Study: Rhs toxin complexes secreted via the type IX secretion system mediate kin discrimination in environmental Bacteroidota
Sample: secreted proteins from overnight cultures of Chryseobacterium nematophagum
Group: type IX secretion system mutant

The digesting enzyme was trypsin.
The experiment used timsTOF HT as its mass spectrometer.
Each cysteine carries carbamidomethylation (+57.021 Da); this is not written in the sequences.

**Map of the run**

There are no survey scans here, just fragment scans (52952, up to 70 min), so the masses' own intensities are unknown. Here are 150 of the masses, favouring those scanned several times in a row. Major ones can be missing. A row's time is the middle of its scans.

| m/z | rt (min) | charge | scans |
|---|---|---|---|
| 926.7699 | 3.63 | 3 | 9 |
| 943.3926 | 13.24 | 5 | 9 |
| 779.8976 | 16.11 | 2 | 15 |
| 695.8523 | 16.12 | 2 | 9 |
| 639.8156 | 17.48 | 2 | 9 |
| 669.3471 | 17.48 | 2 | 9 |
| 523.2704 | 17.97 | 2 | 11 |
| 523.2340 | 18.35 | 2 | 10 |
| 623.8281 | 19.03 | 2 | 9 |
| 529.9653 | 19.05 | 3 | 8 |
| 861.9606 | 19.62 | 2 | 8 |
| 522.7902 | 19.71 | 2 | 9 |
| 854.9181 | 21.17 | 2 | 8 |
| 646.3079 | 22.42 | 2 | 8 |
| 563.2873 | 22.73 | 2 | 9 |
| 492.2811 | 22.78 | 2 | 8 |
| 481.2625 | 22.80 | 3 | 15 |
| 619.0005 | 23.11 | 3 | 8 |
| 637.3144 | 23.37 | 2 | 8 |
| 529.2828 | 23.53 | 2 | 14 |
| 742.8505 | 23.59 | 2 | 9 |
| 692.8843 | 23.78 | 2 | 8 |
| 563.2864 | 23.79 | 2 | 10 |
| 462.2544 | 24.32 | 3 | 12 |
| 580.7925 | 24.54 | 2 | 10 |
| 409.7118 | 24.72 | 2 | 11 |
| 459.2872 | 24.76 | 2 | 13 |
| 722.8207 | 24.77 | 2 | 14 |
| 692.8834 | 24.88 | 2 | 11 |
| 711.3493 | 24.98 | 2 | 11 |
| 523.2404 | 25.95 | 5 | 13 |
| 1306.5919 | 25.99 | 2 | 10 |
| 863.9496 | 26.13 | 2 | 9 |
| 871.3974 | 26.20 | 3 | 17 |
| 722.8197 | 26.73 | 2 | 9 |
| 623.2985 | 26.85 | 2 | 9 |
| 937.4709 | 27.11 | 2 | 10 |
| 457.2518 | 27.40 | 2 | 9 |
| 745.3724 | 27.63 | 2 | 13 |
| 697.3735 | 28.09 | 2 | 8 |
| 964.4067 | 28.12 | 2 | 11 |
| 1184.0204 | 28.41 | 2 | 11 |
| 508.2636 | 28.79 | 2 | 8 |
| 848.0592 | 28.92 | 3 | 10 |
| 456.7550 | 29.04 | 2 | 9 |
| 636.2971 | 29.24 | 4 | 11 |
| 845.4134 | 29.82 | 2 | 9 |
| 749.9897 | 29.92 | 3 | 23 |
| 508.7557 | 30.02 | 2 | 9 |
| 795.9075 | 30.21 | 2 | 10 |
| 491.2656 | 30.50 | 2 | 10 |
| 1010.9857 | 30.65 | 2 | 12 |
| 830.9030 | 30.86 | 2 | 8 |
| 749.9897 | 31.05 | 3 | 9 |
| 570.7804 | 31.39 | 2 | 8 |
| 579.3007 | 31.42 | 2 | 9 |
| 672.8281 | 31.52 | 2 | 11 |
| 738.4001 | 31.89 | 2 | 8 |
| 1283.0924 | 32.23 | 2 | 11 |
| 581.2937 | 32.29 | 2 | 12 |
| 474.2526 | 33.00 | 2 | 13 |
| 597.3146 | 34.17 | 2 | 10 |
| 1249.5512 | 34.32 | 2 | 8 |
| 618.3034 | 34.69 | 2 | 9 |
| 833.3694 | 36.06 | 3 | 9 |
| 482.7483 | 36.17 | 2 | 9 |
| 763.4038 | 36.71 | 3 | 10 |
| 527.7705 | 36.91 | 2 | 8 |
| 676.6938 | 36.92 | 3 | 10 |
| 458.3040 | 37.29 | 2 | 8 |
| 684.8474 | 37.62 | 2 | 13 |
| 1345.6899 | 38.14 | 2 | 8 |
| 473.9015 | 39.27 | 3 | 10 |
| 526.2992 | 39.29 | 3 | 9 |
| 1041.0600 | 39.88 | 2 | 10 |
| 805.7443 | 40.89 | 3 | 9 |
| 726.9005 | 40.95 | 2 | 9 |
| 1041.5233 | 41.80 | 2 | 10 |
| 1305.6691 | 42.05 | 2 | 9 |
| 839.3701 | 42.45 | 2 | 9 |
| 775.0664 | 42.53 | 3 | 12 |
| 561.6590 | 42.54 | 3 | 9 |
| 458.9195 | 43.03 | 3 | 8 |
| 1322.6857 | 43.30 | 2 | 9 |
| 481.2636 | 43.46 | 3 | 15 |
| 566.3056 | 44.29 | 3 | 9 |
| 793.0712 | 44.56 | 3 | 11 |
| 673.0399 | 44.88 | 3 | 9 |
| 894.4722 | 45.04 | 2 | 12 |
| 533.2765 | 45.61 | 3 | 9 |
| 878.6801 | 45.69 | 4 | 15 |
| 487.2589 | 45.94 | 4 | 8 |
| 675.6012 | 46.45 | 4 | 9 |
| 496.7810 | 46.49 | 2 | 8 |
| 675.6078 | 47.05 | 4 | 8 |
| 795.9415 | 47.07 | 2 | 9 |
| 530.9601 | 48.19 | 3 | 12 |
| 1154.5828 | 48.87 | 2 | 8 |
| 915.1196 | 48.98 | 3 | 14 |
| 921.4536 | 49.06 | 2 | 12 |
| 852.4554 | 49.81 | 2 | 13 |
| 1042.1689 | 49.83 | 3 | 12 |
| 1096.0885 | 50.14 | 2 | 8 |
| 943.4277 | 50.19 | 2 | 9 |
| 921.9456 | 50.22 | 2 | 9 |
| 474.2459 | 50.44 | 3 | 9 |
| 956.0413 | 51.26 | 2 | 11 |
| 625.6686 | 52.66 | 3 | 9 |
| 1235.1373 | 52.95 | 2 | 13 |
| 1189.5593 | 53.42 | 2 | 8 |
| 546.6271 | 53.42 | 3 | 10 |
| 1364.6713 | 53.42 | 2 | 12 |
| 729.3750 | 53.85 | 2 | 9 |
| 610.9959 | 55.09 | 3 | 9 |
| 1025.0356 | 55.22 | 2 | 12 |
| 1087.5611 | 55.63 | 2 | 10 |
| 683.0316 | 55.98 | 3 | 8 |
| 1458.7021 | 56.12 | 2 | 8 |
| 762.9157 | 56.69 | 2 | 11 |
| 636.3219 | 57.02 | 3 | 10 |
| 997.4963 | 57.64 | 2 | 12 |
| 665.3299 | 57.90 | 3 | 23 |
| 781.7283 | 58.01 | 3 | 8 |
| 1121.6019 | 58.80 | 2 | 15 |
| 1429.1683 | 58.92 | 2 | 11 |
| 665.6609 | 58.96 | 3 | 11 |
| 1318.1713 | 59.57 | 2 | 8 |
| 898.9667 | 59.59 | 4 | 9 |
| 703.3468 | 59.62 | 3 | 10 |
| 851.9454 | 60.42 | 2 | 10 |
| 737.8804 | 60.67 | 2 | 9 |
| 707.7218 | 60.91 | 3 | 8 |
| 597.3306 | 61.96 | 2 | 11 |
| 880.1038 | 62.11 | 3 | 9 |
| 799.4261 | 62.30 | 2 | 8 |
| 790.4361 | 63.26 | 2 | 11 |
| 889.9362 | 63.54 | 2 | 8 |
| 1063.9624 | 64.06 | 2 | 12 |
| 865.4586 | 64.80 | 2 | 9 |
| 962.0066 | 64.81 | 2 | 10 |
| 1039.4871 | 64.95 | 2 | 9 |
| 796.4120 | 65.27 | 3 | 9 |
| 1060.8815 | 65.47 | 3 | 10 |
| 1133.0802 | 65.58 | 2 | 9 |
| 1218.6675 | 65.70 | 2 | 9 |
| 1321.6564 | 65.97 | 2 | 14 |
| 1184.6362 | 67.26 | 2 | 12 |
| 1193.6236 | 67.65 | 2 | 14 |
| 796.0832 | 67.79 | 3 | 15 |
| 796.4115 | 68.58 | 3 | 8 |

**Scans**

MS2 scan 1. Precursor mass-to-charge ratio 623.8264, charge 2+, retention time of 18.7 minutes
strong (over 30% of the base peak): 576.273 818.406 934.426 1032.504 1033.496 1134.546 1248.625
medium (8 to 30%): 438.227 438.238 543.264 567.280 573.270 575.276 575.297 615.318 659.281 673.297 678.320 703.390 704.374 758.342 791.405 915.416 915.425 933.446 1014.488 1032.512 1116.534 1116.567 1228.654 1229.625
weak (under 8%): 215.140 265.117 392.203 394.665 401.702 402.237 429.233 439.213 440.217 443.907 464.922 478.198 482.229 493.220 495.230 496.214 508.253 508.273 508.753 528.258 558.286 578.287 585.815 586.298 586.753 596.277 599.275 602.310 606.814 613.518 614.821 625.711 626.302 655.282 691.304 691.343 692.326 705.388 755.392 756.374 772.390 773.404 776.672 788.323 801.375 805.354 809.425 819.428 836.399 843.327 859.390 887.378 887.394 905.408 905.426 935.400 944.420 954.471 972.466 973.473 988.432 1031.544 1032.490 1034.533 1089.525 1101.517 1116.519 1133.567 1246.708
Annotation: y3+ (438.238), y4+ (575.297), y5+ (703.390), y6+ (818.406), y7+ (933.446), y8+ (1032.512), y9+ (1133.567), y9++ (567.280), b2+ (215.140), b4+ (429.233), b7+ (809.425), b8+ (972.466), y6-NH3+ (801.375), y7-H2O+ (915.425), y8-H2O+ (1014.488), y8-NH3++ (508.253), y9-NH3+ (1116.534), y9-H2O++ (558.286), b7-H2O+ (791.405), b8-H2O+ (954.471), precursor-H2O++ (614.821), precursor-NH3++ (615.318), DDKH internal (496.214)
Top candidate: ITVDDKHYQK (confidence 0.99)

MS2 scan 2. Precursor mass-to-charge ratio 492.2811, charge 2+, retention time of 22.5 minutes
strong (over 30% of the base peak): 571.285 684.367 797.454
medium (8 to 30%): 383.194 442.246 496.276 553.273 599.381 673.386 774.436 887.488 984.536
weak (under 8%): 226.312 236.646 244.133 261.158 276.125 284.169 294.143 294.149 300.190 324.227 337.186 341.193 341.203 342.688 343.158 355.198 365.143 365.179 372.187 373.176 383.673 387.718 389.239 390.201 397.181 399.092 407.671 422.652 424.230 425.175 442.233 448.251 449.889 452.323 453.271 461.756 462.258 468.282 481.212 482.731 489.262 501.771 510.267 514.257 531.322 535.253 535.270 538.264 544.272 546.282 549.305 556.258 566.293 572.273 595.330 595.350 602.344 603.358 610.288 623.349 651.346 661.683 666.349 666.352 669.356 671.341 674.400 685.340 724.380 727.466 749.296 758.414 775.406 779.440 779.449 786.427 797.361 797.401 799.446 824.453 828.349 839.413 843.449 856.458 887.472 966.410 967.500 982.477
Annotation: y2+ (284.169), y3+ (341.193), y4+ (442.246), y5+ (571.285), y6+ (684.367), y6++ (342.688), y7+ (797.454), b3+ (300.190), y4-H2O+ (424.230), y5-H2O+ (553.273), y6-H2O+ (666.352), y7-H2O+ (779.440)
Top candidate: SVLIETGHK (confidence 0.99)

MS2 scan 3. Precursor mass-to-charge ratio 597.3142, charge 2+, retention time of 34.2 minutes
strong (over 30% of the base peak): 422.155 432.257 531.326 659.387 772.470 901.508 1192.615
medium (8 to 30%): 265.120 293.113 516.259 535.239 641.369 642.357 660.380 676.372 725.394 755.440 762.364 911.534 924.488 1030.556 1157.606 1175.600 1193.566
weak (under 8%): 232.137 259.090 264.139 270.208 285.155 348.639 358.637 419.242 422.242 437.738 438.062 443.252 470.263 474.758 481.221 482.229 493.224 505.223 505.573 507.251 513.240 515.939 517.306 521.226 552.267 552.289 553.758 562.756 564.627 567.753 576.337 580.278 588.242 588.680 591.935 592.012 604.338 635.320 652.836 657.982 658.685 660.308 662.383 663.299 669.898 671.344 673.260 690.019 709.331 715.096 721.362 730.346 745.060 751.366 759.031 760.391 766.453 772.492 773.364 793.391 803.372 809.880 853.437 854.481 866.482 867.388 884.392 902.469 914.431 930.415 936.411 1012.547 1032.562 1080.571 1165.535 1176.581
Annotation: y2+ (232.137), y4+ (432.257), y5+ (531.326), y6+ (659.387), y7+ (772.470), y8+ (901.508), y9+ (1030.556), b2+ (293.113), b3+ (422.155), b4+ (535.239), b5+ (663.299), b6+ (762.364), y6-H2O+ (641.369), y6-NH3+ (642.357), y7-NH3+ (755.440), y9-H2O+ (1012.547), a2+ (265.120), ELQV internal (470.263)
Top candidate: YEELQVTVGR (confidence 0.99)

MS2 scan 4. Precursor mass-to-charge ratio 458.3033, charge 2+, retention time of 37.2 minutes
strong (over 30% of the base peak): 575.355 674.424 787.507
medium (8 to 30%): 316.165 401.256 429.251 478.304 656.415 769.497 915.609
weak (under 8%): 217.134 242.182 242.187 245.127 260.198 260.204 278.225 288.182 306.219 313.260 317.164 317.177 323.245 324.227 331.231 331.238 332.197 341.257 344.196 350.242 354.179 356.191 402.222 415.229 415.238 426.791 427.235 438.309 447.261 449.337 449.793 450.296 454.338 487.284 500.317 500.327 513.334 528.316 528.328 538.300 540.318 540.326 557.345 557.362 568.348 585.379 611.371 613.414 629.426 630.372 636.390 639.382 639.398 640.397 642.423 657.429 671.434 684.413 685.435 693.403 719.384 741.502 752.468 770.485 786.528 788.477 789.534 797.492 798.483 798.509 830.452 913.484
Annotation: y2+ (260.198), y3+ (331.231), y4+ (478.304), y5+ (575.355), y5++ (288.182), y6+ (674.424), y7+ (787.507), b2+ (242.187), b3+ (341.257), b4+ (438.309), b5+ (585.379), b6+ (656.415), b7+ (769.497), y7-NH3+ (770.485), b3-H2O+ (323.245), b3-NH3+ (324.227), b5-NH3+ (568.348), b6-NH3+ (639.382), b7-NH3+ (752.468), a3+ (313.260), a7+ (741.502), precursor-NH3++ (449.793), precursor+ (915.609), PF-CO internal (217.134), PF internal (245.127), PFA internal (316.165), FAL internal (332.197), VPF internal (344.196), VPFA internal (415.238), PFAL internal (429.251)
Top candidate: KLVPFALK (confidence 0.99)

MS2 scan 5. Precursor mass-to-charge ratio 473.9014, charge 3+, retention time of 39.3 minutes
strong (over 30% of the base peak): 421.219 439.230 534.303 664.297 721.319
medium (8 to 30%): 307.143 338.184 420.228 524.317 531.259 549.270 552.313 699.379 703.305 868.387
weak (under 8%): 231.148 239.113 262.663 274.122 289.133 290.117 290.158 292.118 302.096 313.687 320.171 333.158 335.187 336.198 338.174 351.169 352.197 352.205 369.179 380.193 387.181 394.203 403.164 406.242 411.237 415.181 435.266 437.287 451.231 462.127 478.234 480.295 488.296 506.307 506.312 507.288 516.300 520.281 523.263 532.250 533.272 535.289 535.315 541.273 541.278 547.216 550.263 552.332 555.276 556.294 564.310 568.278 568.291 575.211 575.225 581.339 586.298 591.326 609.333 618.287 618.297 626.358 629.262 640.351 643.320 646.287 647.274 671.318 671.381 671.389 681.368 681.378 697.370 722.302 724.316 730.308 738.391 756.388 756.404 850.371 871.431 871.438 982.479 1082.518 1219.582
Annotation: y2+ (307.143), y3+ (420.228), y4+ (549.270), y5+ (664.297), y6+ (721.319), y7+ (868.387), y9+ (1082.518), y10+ (1219.582), b3+ (338.184), b4+ (439.230), b5+ (552.313), b6+ (699.379), b7+ (756.404), b8+ (871.431), y2-H2O+ (289.133), y2-NH3+ (290.117), y4-H2O+ (531.259), y5-H2O+ (646.287), y5-NH3+ (647.274), y6-H2O+ (703.305), y7-H2O+ (850.371), b3-H2O+ (320.171), b4-H2O+ (421.219), b5-H2O+ (534.303), b6-H2O+ (681.368), b7-H2O+ (738.391), a4+ (411.237), a5+ (524.317), a6+ (671.389), HT internal (239.113), LC internal (274.122), GDE internal (302.096), LHT internal (352.197), ELC internal (403.164), GDEL internal (415.181)
Top candidate: SLHTLFGDELCK (confidence 0.99)

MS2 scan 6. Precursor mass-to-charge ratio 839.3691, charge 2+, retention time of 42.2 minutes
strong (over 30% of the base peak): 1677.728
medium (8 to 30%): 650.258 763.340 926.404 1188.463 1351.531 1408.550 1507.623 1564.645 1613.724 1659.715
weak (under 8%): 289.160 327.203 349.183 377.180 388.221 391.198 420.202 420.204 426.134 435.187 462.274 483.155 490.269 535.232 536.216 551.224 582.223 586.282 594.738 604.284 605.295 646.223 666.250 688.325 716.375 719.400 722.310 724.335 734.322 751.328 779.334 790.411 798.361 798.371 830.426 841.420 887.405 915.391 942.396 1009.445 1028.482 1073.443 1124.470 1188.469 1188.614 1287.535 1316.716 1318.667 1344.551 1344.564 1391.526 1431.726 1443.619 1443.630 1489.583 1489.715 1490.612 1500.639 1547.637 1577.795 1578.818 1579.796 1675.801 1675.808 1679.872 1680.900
Annotation: y2+ (289.160), y3+ (420.202), y4+ (535.232), y5+ (650.258), y6+ (763.340), y7+ (926.404), y8+ (1073.443), y9+ (1188.463), y9++ (594.738), y10+ (1351.531), y11+ (1408.550), y12+ (1507.623), y13+ (1564.645), b4+ (327.203), b5+ (490.269), b6+ (605.295), b8+ (915.391), b9+ (1028.482), y8-CH4SO+ (1009.445), y9-CH4SO+ (1124.470), y10-CH4SO+ (1287.535), y11-CH4SO+ (1344.551), y11-NH3+ (1391.526), y12-CH4SO+ (1443.619), y12-NH3+ (1490.612), y13-CH4SO+ (1500.639), b7-H2O+ (734.322), a5+ (462.274), a8+ (887.405), precursor+ (1677.728), GVGY internal (377.180), YDM[+15.9949] internal (426.134), VGYD internal (435.187), GYDM[+15.9949] internal (483.155)
Top candidate: LGVGYDM[+15.9949]YLDDMNR (confidence 0.99)

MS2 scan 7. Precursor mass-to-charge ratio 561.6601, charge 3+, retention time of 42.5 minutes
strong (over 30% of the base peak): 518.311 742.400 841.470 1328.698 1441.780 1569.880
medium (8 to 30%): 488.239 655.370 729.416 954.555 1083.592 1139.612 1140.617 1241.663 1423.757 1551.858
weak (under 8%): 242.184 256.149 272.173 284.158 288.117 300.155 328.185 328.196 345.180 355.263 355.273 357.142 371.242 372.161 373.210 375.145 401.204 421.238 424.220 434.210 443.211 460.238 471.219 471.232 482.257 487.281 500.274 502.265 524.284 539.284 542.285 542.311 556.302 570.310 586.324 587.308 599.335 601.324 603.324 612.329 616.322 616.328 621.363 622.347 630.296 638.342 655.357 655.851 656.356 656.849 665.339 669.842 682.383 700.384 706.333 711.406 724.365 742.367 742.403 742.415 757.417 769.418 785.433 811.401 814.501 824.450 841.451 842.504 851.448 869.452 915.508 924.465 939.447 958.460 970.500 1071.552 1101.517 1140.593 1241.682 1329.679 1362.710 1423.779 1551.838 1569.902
Annotation: y2+ (272.173), y3+ (371.242), y4+ (518.311), y5+ (655.370), y5++ (328.185), y6+ (742.400), y7+ (841.470), y7++ (421.238), y8+ (954.555), y9+ (1083.592), y10+ (1140.617), y11+ (1241.663), y12+ (1328.698), y13+ (1441.780), y14+ (1569.880), y14++ (785.433), b2+ (242.184), b3+ (355.273), b7+ (729.416), b8+ (842.504), y5-NH3+ (638.342), y7-NH3+ (824.450), y11-H2O++ (612.329), y12-H2O++ (655.851), y13-H2O+ (1423.779), y14-H2O+ (1551.858), b7-H2O+ (711.406), a8+ (814.501), GEL internal (300.155), TGEL internal (401.204), y12-H2O++ 13C (656.356)
Top candidate: IKLSTGELVSHFVPR (confidence 0.99)

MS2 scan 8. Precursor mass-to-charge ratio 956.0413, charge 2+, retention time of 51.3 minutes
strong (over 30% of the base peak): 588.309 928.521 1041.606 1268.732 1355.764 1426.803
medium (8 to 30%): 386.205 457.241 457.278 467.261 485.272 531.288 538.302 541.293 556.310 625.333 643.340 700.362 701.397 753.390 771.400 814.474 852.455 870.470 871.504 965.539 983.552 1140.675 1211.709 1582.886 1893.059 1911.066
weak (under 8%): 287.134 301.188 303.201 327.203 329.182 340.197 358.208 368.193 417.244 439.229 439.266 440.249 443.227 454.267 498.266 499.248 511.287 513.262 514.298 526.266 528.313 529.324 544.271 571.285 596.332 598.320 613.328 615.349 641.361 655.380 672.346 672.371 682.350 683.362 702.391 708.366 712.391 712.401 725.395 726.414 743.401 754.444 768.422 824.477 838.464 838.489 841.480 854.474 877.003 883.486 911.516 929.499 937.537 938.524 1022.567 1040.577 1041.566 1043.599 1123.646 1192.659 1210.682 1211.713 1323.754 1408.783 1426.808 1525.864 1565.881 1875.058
Annotation: y3+ (303.201), y4+ (417.244), y5+ (531.288), y6+ (588.309), y7+ (701.397), y8+ (814.474), y9+ (871.504), y10+ (928.521), y11+ (1041.606), y12+ (1140.675), y13+ (1211.709), y14+ (1268.732), y15+ (1355.764), y16+ (1426.803), y17+ (1525.864), y18+ (1582.886), y19++ (841.480), y20++ (877.003), b4+ (329.182), b5+ (386.205), b6+ (485.272), b7+ (556.310), b8+ (643.340), b9+ (700.362), b10+ (771.400), b11+ (870.470), b12+ (983.552), b13+ (1040.577), b15+ (1210.682), b16+ (1323.754), y6-NH3+ (571.285), y9-NH3+ (854.474), y12-NH3+ (1123.646), y16-H2O+ (1408.783), y17-H2O++ (754.444), y18-NH3+ (1565.881), b5-H2O+ (368.193), b6-H2O+ (467.261), b7-H2O+ (538.302), b8-H2O+ (625.333), b9-H2O+ (682.350), b10-H2O+ (753.390), b11-H2O+ (852.455), b12-H2O+ (965.539), b13-H2O+ (1022.567), b15-H2O+ (1192.659), a4+ (301.188), a5+ (358.208), a6+ (457.278), a7+ (528.313), a8+ (615.349), a9+ (672.371), a10+ (743.401), precursor+ (1911.066), ASGA internal (287.134), AVGV internal (327.203)
Top candidate: GTAVGVASGAVIGGILGNNVGK (confidence 0.99)

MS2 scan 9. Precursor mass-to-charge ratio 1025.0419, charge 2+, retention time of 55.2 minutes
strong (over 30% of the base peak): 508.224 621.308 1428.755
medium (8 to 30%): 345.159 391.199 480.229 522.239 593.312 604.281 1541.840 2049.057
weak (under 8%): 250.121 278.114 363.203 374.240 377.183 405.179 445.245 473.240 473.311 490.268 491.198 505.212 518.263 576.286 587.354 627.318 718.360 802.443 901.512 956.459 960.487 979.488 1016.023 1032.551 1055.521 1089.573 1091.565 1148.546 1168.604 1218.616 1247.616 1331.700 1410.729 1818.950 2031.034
Annotation: y3+ (374.240), y4+ (473.311), y5+ (587.354), y7+ (802.443), y8+ (901.512), y9+ (1032.551), y10+ (1089.573), y11+ (1218.616), y12+ (1331.700), y13+ (1428.755), y14+ (1541.840), y16+ (1818.950), b3+ (345.159), b4+ (508.224), b5+ (621.308), b6+ (718.360), b8+ (960.487), b10+ (1148.546), b11+ (1247.616), b4-NH3+ (491.198), b5-NH3+ (604.281), a4+ (480.229), a5+ (593.312), precursor-H2O++ (1016.023), precursor+ (2049.057), NY-CO internal (250.121), NY internal (278.114), VNY internal (377.183), NYI internal (391.199), VNYI internal (490.268), PIEGMV internal (627.318)
Top candidate: MVNYIPIEGMVSQNVLNK (confidence 0.99)

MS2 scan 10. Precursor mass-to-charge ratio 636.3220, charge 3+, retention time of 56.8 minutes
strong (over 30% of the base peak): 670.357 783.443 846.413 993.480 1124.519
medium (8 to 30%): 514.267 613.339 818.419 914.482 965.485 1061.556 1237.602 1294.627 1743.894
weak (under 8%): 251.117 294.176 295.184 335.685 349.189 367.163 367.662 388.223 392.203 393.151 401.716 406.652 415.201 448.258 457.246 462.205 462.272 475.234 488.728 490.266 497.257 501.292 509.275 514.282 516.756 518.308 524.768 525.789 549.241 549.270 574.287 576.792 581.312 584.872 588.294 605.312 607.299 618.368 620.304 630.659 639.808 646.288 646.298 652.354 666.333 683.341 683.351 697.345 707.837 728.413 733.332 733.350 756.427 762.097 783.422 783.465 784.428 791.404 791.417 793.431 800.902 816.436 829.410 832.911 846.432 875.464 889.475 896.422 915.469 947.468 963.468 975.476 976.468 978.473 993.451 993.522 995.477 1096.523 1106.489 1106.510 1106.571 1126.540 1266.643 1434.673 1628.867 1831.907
Annotation: y2+ (294.176), y3+ (457.246), y4+ (514.267), y5+ (613.339), y6+ (670.357), y6++ (335.685), y7+ (783.443), y8+ (914.482), y9+ (1061.556), y14+ (1628.867), y15+ (1743.894), b4+ (549.241), b5+ (646.298), b6+ (733.332), b6++ (367.163), b7+ (846.413), b8+ (993.480), b9+ (1124.519), b10+ (1237.602), b11+ (1294.627), b12++ (697.345), b7-NH3++ (415.201), b8-H2O+ (975.476), b8-NH3+ (976.468), b8-NH3++ (488.728), b9-H2O+ (1106.510), a7+ (818.419), a8+ (965.485), a9+ (1096.523), precursor-NH3+++ (630.659), GYK internal (349.189), LFM internal (392.203), VGYK internal (448.258)
Top candidate: YDNRPSLFMLGVGYKF (confidence 0.99)

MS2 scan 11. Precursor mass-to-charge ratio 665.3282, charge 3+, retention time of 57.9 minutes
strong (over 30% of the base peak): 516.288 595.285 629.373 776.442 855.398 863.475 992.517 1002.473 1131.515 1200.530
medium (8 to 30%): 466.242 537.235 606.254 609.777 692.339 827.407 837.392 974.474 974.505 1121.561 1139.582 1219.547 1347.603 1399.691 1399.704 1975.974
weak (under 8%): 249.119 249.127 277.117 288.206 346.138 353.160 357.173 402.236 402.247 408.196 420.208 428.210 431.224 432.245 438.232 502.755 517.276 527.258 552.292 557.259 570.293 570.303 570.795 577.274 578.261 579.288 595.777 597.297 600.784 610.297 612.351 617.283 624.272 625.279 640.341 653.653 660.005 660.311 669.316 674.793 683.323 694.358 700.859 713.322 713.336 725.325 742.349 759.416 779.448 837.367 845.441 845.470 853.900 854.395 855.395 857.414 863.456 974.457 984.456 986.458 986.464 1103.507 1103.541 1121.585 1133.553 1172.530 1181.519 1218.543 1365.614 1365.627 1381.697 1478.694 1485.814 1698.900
Annotation: y2+ (288.206), y3+ (402.247), y4+ (516.288), y5+ (629.373), y6+ (776.442), y7+ (863.475), y7++ (432.245), y8+ (992.517), y9+ (1139.582), y9++ (570.293), y11+ (1399.704), b3+ (353.160), b4+ (466.242), b5+ (595.285), b6+ (692.339), b7+ (855.398), b7++ (428.210), b8+ (1002.473), b9+ (1131.515), b10+ (1218.543), b10++ (609.777), b11+ (1365.614), b12+ (1478.694), b14++ (853.900), y5-NH3+ (612.351), y6-NH3+ (759.416), y7-H2O+ (845.470), y8-H2O+ (974.505), y9-H2O+ (1121.585), y11-H2O+ (1381.697), b5-H2O+ (577.274), b5-NH3+ (578.261), b7-H2O+ (837.392), b8-H2O+ (984.456), b9-H2O++ (557.259), b10-H2O+ (1200.530), b11-H2O+ (1347.603), b11-NH3++ (674.793), a7+ (827.407), a8+ (974.474), FE internal (277.117), PYF internal (408.196), EPYF internal (537.235), PYFES internal (624.272), b14++ 13C (854.395)
Top candidate: THNLEPYFESFINNLR (confidence 0.99)

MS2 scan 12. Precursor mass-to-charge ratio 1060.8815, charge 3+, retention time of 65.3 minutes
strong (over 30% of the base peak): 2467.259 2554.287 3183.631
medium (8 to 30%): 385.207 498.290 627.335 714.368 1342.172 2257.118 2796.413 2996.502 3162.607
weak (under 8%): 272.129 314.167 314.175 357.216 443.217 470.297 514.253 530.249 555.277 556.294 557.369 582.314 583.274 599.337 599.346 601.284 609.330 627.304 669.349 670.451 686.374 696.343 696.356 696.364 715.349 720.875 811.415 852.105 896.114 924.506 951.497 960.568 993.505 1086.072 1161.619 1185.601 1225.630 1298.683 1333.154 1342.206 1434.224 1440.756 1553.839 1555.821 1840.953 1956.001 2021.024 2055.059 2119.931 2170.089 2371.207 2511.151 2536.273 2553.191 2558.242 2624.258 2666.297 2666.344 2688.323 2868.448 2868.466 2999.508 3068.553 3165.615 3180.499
Annotation: y5+ (557.369), y6+ (670.451), y11+ (1161.619), y12+ (1298.683), y14+ (1440.756), y14++ (720.875), y15+ (1553.839), y18+ (1840.953), y19+ (1956.001), y20+ (2055.059), y21+ (2170.089), y22+ (2257.118), y23++ (1185.601), y24+ (2467.259), y25+ (2554.287), y26++ (1342.172), y27+ (2796.413), y28++ (1434.224), y29+ (2996.502), b3+ (314.175), b4+ (385.207), b5+ (498.290), b6+ (627.335), b7+ (714.368), b8+ (811.415), b9+ (924.506), b12+ (1225.630), b25+ (2511.151), b26+ (2624.258), y25-H2O+ (2536.273), y26-NH3+ (2666.297), y26-H2O++ (1333.154), b6-H2O+ (609.330), b7-H2O+ (696.356), a4+ (357.216), a5+ (470.297), a6+ (599.337), a7+ (686.374), EALE internal (443.217)
Top candidate: LAEALESPISDVDGMVIAAHSDTGMLPLLSK (confidence 0.99)

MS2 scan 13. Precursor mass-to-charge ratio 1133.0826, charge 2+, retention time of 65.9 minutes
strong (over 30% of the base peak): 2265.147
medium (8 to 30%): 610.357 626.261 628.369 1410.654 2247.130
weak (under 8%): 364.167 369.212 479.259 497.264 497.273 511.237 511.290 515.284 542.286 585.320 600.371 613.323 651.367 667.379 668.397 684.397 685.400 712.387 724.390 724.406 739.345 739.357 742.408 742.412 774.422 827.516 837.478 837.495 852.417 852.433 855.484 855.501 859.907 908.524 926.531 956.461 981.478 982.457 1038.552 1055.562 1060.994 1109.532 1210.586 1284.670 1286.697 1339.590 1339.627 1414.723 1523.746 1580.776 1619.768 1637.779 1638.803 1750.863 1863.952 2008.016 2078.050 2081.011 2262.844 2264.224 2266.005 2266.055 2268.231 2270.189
Annotation: y3+ (364.167), y4+ (511.237), y5+ (626.261), y6+ (739.345), y7+ (852.433), y8+ (981.478), y9+ (1109.532), y10+ (1210.586), y11+ (1339.627), y12+ (1410.654), y13+ (1523.746), y14+ (1580.776), y15+ (1637.779), y16+ (1750.863), y17+ (1863.952), y19+ (2008.016), b6+ (515.284), b7+ (628.369), b8+ (685.400), b9+ (742.408), b10+ (855.501), b11+ (926.531), b12+ (1055.562), b14+ (1284.670), y15-H2O+ (1619.768), b6-H2O+ (497.273), b7-H2O+ (610.357), b8-H2O+ (667.379), b9-H2O+ (724.406), b10-H2O+ (837.478), b11-H2O+ (908.524), a7+ (600.371), precursor+ (2265.147)
Top candidate: SVAGSLIGGIAETQELLDFCGK (confidence 0.99)

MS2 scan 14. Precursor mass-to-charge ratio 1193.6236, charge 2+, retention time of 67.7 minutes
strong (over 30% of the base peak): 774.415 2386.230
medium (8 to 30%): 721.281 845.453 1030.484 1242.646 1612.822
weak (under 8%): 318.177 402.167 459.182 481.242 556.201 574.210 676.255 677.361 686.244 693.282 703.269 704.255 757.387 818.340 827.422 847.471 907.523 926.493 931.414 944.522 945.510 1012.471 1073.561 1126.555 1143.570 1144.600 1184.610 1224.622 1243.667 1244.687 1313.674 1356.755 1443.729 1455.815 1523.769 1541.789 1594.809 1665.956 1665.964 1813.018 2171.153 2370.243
Annotation: y3+ (318.177), y4+ (481.242), y6+ (677.361), y7+ (774.415), y8+ (845.453), y9+ (944.522), y10+ (1073.561), y11+ (1144.600), y12+ (1243.667), y13+ (1356.755), y14+ (1455.815), y16+ (1665.956), y17+ (1813.018), b4+ (402.167), b5+ (459.182), b6+ (574.210), b7+ (721.281), b8+ (818.340), b9+ (931.414), b10+ (1030.484), b11+ (1143.570), b12+ (1242.646), b13+ (1313.674), b15+ (1541.789), b16+ (1612.822), y7-NH3+ (757.387), b6-H2O+ (556.201), b7-H2O+ (703.269), b7-NH3+ (704.255), b10-H2O+ (1012.471), b12-H2O+ (1224.622), b15-H2O+ (1523.769), b16-H2O+ (1594.809), a7+ (693.282), precursor-H2O++ (1184.610), precursor+ (2386.230)
Top candidate: DTNAGDFPLVLVAEVAPPVYNGK (confidence 0.99)

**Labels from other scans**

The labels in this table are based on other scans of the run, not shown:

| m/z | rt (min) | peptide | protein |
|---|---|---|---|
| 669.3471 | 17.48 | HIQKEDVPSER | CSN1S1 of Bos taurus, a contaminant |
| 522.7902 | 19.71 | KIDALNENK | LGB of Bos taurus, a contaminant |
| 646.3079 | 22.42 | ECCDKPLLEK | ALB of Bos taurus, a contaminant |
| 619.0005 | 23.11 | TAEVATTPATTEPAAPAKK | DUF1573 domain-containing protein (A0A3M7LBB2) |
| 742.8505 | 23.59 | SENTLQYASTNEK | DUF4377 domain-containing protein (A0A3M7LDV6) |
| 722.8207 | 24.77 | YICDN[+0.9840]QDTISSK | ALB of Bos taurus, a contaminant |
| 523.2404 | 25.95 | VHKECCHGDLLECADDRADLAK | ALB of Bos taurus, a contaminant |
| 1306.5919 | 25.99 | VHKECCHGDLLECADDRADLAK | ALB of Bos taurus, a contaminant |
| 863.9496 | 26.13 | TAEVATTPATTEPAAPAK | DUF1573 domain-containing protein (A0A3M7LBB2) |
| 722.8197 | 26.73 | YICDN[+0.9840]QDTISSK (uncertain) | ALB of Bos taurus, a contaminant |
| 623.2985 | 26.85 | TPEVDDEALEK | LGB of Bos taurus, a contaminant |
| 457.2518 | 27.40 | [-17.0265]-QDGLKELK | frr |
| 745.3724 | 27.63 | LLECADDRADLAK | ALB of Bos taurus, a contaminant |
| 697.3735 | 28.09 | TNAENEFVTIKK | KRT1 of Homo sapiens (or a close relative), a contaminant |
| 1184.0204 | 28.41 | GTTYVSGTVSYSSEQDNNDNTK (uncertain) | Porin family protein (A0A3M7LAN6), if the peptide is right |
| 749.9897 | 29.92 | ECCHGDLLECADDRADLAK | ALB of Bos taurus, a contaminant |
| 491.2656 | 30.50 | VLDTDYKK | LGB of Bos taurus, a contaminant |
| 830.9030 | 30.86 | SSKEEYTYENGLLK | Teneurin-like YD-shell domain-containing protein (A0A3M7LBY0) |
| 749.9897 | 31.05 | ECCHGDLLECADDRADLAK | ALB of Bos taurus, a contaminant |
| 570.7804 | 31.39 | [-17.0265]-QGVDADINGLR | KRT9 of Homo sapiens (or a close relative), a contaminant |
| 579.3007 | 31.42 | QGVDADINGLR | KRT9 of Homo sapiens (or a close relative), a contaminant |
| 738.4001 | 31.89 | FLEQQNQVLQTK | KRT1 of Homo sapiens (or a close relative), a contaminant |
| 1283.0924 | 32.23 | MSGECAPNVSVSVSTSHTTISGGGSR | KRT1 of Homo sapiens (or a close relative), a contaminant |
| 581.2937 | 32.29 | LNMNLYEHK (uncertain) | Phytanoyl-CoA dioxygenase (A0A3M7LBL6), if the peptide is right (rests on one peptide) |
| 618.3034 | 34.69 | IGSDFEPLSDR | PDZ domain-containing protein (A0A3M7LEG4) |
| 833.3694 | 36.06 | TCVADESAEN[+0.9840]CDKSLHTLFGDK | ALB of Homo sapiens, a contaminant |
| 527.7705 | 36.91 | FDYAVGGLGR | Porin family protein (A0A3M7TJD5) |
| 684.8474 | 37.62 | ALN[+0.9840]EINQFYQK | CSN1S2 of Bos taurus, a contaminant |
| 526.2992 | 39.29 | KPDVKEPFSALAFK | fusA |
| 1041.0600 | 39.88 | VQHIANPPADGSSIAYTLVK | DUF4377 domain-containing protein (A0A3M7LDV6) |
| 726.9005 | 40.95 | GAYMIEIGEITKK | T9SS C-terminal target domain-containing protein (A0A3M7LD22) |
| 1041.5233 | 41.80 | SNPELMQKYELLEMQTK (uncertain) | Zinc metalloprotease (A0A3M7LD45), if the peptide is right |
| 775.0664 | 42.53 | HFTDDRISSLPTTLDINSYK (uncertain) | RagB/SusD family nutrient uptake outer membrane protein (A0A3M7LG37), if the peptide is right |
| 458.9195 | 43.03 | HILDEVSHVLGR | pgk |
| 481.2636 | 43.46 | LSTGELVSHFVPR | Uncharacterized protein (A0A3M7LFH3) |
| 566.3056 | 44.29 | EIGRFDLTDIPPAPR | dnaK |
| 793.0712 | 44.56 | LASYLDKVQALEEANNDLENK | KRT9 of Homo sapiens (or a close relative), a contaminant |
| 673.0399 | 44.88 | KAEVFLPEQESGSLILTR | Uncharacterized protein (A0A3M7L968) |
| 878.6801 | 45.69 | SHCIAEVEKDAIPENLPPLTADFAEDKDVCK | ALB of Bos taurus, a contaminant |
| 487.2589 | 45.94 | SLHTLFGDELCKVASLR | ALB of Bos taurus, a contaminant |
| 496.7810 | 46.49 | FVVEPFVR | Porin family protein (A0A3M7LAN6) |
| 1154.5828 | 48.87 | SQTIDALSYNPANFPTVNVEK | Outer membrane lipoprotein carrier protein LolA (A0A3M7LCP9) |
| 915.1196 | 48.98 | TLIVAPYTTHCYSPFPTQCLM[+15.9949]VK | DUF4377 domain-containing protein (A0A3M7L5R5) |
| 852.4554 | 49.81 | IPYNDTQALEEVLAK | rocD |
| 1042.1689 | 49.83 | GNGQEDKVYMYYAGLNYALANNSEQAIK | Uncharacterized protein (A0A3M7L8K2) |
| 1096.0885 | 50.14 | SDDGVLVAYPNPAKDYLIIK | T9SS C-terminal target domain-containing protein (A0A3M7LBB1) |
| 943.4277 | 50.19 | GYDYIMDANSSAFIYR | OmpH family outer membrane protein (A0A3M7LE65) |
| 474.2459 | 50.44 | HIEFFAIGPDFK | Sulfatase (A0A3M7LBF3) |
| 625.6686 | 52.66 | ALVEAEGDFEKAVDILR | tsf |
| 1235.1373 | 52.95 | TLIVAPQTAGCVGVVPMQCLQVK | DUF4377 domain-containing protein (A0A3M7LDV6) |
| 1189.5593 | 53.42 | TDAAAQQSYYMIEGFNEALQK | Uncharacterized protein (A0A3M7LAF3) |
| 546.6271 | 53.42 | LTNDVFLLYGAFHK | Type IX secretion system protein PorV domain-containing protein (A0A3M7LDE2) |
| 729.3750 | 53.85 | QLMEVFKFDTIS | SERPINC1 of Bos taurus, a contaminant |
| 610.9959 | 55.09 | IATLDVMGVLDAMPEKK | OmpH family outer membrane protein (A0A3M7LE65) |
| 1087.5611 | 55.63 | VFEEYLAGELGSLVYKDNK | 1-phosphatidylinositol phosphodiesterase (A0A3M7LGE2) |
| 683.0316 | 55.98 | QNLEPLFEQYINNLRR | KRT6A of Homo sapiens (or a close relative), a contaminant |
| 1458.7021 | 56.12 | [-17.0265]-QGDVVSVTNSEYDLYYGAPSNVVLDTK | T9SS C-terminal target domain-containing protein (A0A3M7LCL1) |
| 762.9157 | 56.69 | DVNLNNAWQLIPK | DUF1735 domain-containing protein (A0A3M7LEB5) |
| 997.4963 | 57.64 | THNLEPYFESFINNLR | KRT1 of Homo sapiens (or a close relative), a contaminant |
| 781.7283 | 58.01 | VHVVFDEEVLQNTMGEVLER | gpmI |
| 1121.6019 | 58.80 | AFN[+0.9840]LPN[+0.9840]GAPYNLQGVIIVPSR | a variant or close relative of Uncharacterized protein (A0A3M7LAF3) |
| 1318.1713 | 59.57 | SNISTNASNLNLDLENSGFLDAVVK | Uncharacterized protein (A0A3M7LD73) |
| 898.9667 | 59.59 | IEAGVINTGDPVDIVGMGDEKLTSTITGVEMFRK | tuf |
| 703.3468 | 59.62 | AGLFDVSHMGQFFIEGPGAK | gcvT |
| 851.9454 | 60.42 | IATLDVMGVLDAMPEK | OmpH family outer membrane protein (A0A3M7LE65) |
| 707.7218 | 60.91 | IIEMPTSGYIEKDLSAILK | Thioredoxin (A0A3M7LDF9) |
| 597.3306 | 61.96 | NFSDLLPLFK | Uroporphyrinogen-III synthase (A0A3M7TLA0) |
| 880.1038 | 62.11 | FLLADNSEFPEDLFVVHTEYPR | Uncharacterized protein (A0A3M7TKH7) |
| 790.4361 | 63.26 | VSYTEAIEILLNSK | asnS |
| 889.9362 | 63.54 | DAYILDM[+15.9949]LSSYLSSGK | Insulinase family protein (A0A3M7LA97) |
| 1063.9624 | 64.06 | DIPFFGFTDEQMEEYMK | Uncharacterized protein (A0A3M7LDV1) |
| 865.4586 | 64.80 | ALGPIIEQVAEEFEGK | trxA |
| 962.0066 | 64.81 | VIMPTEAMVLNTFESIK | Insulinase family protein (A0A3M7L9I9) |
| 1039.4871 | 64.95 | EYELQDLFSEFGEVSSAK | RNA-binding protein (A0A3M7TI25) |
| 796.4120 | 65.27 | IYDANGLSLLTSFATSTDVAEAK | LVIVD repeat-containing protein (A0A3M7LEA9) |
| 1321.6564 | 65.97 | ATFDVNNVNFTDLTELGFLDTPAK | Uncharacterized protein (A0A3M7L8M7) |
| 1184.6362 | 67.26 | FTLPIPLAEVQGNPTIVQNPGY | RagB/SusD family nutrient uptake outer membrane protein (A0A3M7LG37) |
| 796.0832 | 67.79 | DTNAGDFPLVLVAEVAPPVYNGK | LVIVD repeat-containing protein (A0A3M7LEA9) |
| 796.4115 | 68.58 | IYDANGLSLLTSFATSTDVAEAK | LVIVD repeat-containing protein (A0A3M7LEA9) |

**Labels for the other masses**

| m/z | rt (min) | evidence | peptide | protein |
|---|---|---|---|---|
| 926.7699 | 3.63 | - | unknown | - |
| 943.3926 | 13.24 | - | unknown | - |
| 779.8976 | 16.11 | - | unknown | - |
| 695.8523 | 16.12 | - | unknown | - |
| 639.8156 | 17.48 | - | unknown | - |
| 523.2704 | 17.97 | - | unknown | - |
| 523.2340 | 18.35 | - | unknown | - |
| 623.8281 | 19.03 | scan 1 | ITVDDKHYQK | CSN1S2 of Bos taurus, a contaminant |
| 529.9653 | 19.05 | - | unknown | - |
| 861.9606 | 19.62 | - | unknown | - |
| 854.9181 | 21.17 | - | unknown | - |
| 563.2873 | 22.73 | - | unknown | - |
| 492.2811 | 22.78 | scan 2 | SVLIETGHK | metG |
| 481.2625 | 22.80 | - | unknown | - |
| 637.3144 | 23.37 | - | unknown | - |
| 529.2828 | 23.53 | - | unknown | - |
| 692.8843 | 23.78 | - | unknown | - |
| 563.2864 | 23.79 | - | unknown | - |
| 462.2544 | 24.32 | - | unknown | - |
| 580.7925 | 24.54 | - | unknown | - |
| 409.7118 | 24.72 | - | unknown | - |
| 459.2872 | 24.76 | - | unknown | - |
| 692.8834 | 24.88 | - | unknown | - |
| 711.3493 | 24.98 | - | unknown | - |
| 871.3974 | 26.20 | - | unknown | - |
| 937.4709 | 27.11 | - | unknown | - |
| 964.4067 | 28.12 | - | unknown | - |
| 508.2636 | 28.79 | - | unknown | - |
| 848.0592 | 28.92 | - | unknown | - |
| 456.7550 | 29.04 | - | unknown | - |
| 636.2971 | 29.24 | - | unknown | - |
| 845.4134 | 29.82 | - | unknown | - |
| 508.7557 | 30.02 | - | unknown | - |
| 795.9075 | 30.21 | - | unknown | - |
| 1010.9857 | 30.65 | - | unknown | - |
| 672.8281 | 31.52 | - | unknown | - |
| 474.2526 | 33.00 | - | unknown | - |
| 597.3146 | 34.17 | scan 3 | YEELQVTVGR | KRT2 of Homo sapiens (or a close relative), a contaminant |
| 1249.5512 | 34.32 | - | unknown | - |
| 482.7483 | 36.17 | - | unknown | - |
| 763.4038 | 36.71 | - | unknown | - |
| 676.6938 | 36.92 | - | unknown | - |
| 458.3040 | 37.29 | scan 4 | KLVPFALK | Pyridoxal phosphate-dependent aminotransferase (A0A3M7L917) |
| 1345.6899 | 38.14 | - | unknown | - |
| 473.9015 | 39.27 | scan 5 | SLHTLFGDELCK | ALB of Bos taurus, a contaminant |
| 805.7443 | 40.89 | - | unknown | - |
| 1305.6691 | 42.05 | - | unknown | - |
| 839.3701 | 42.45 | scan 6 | LGVGYDM[+15.9949]YLDDMNR | Type IX secretion system protein PorV domain-containing protein (A0A3M7LDE2) |
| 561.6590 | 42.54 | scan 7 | IKLSTGELVSHFVPR | Uncharacterized protein (A0A3M7LFH3) |
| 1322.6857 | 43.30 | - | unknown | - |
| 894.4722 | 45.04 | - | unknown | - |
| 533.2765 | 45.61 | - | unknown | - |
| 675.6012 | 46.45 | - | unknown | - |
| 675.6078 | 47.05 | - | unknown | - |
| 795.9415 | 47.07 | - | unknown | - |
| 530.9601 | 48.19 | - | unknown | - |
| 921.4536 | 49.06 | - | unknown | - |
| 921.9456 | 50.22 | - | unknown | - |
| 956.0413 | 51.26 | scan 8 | GTAVGVASGAVIGGILGNNVGK | Glycine zipper 2TM domain-containing protein (A0A3M7LBG9) |
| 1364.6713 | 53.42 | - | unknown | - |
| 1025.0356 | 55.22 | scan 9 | MVNYIPIEGMVSQNVLNK | DUF4403 family protein (A0A3M7LI18) |
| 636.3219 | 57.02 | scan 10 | YDNRPSLFMLGVGYKF | PorT family protein (A0A3M7LHW3) |
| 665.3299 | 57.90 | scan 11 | THNLEPYFESFINNLR | KRT1 of Homo sapiens (or a close relative), a contaminant |
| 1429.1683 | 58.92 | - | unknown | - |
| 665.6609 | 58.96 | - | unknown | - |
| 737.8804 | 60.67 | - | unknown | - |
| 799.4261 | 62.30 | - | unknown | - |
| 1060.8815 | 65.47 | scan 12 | LAEALESPISDVDGMVIAAHSDTGMLPLLSK | Malate dehydrogenase (A0A3M7LBH1) |
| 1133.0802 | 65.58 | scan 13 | SVAGSLIGGIAETQELLDFCGK | NAD(P)-dependent alcohol dehydrogenase (A0A3M7L7U6) |
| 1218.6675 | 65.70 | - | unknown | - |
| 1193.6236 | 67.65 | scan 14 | DTNAGDFPLVLVAEVAPPVYNGK | LVIVD repeat-containing protein (A0A3M7LEA9) |

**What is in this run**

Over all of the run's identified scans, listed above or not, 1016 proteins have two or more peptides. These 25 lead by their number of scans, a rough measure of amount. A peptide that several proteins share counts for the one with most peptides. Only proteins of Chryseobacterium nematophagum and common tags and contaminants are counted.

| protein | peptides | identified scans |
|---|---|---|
| Albumin (ALB, P02769, Bos taurus), a common contaminant | 118 | 1085 |
| Elongation factor Tu (tuf, A0A3M7L765) | 41 | 907 |
| Keratin, type II cytoskeletal 1 (KRT1, P04264, Homo sapiens), a common contaminant | 82 | 643 |
| DUF1573 domain-containing protein (D1632_06425, A0A3M7LBB2) | 46 | 632 |
| Keratin, type I cytoskeletal 9 (KRT9, P35527, Homo sapiens), a common contaminant | 54 | 620 |
| Keratin, type I cytoskeletal 10 (KRT10, P13645, Homo sapiens), a common contaminant | 67 | 514 |
| DUF4377 domain-containing protein (D1632_09285, A0A3M7LDV6) | 28 | 403 |
| LVIVD repeat-containing protein (D1632_05215, A0A3M7LEA9) | 24 | 377 |
| Elongation factor G (fusA, A0A3M7LG00) | 70 | 321 |
| Chaperone protein DnaK (dnaK, A0A3M7LBM4) | 63 | 301 |
| Outer membrane lipoprotein carrier protein LolA (D1632_06185, A0A3M7LCP9) | 47 | 297 |
| PorT family protein (D1632_11095, A0A3M7LBI4) | 26 | 255 |
| Uncharacterized protein (D1632_11715, A0A3M7L8K2) | 47 | 239 |
| Antithrombin-III (SERPINC1, P41361, Bos taurus), a common contaminant | 22 | 222 |
| Insulinase family protein (D1632_06190, A0A3M7L9I9) | 59 | 201 |
| Tetratricopeptide repeat protein (D1632_17585, A0A3M7L824) | 56 | 198 |
| 1-phosphatidylinositol phosphodiesterase (D1632_04085, A0A3M7LGE2) | 30 | 197 |
| Keratin, type II cytoskeletal 2 epidermal (KRT2, P35908, Homo sapiens), a common contaminant | 57 | 184 |
| DUF4377 domain-containing protein (D1632_13640, A0A3M7LC77) | 9 | 182 |
| Dipeptidyl-peptidase (D1632_02590, A0A3M7LFP6) | 53 | 177 |
| Small ribosomal subunit protein bS1 (D1631_12990, A0A3M7L991) | 52 | 165 |
| Serine hydroxymethyltransferase (glyA, A0A3M7LB75) | 21 | 165 |
| Isocitrate dehydrogenase [NADP] (D1632_09180, A0A3M7LB53) | 58 | 164 |
| DUF4377 domain-containing protein (D1632_17330, A0A3M7L5R5) | 20 | 164 |
| Fructose-bisphosphate aldolase (D1632_02470, A0A3M7LDN2) | 26 | 159 |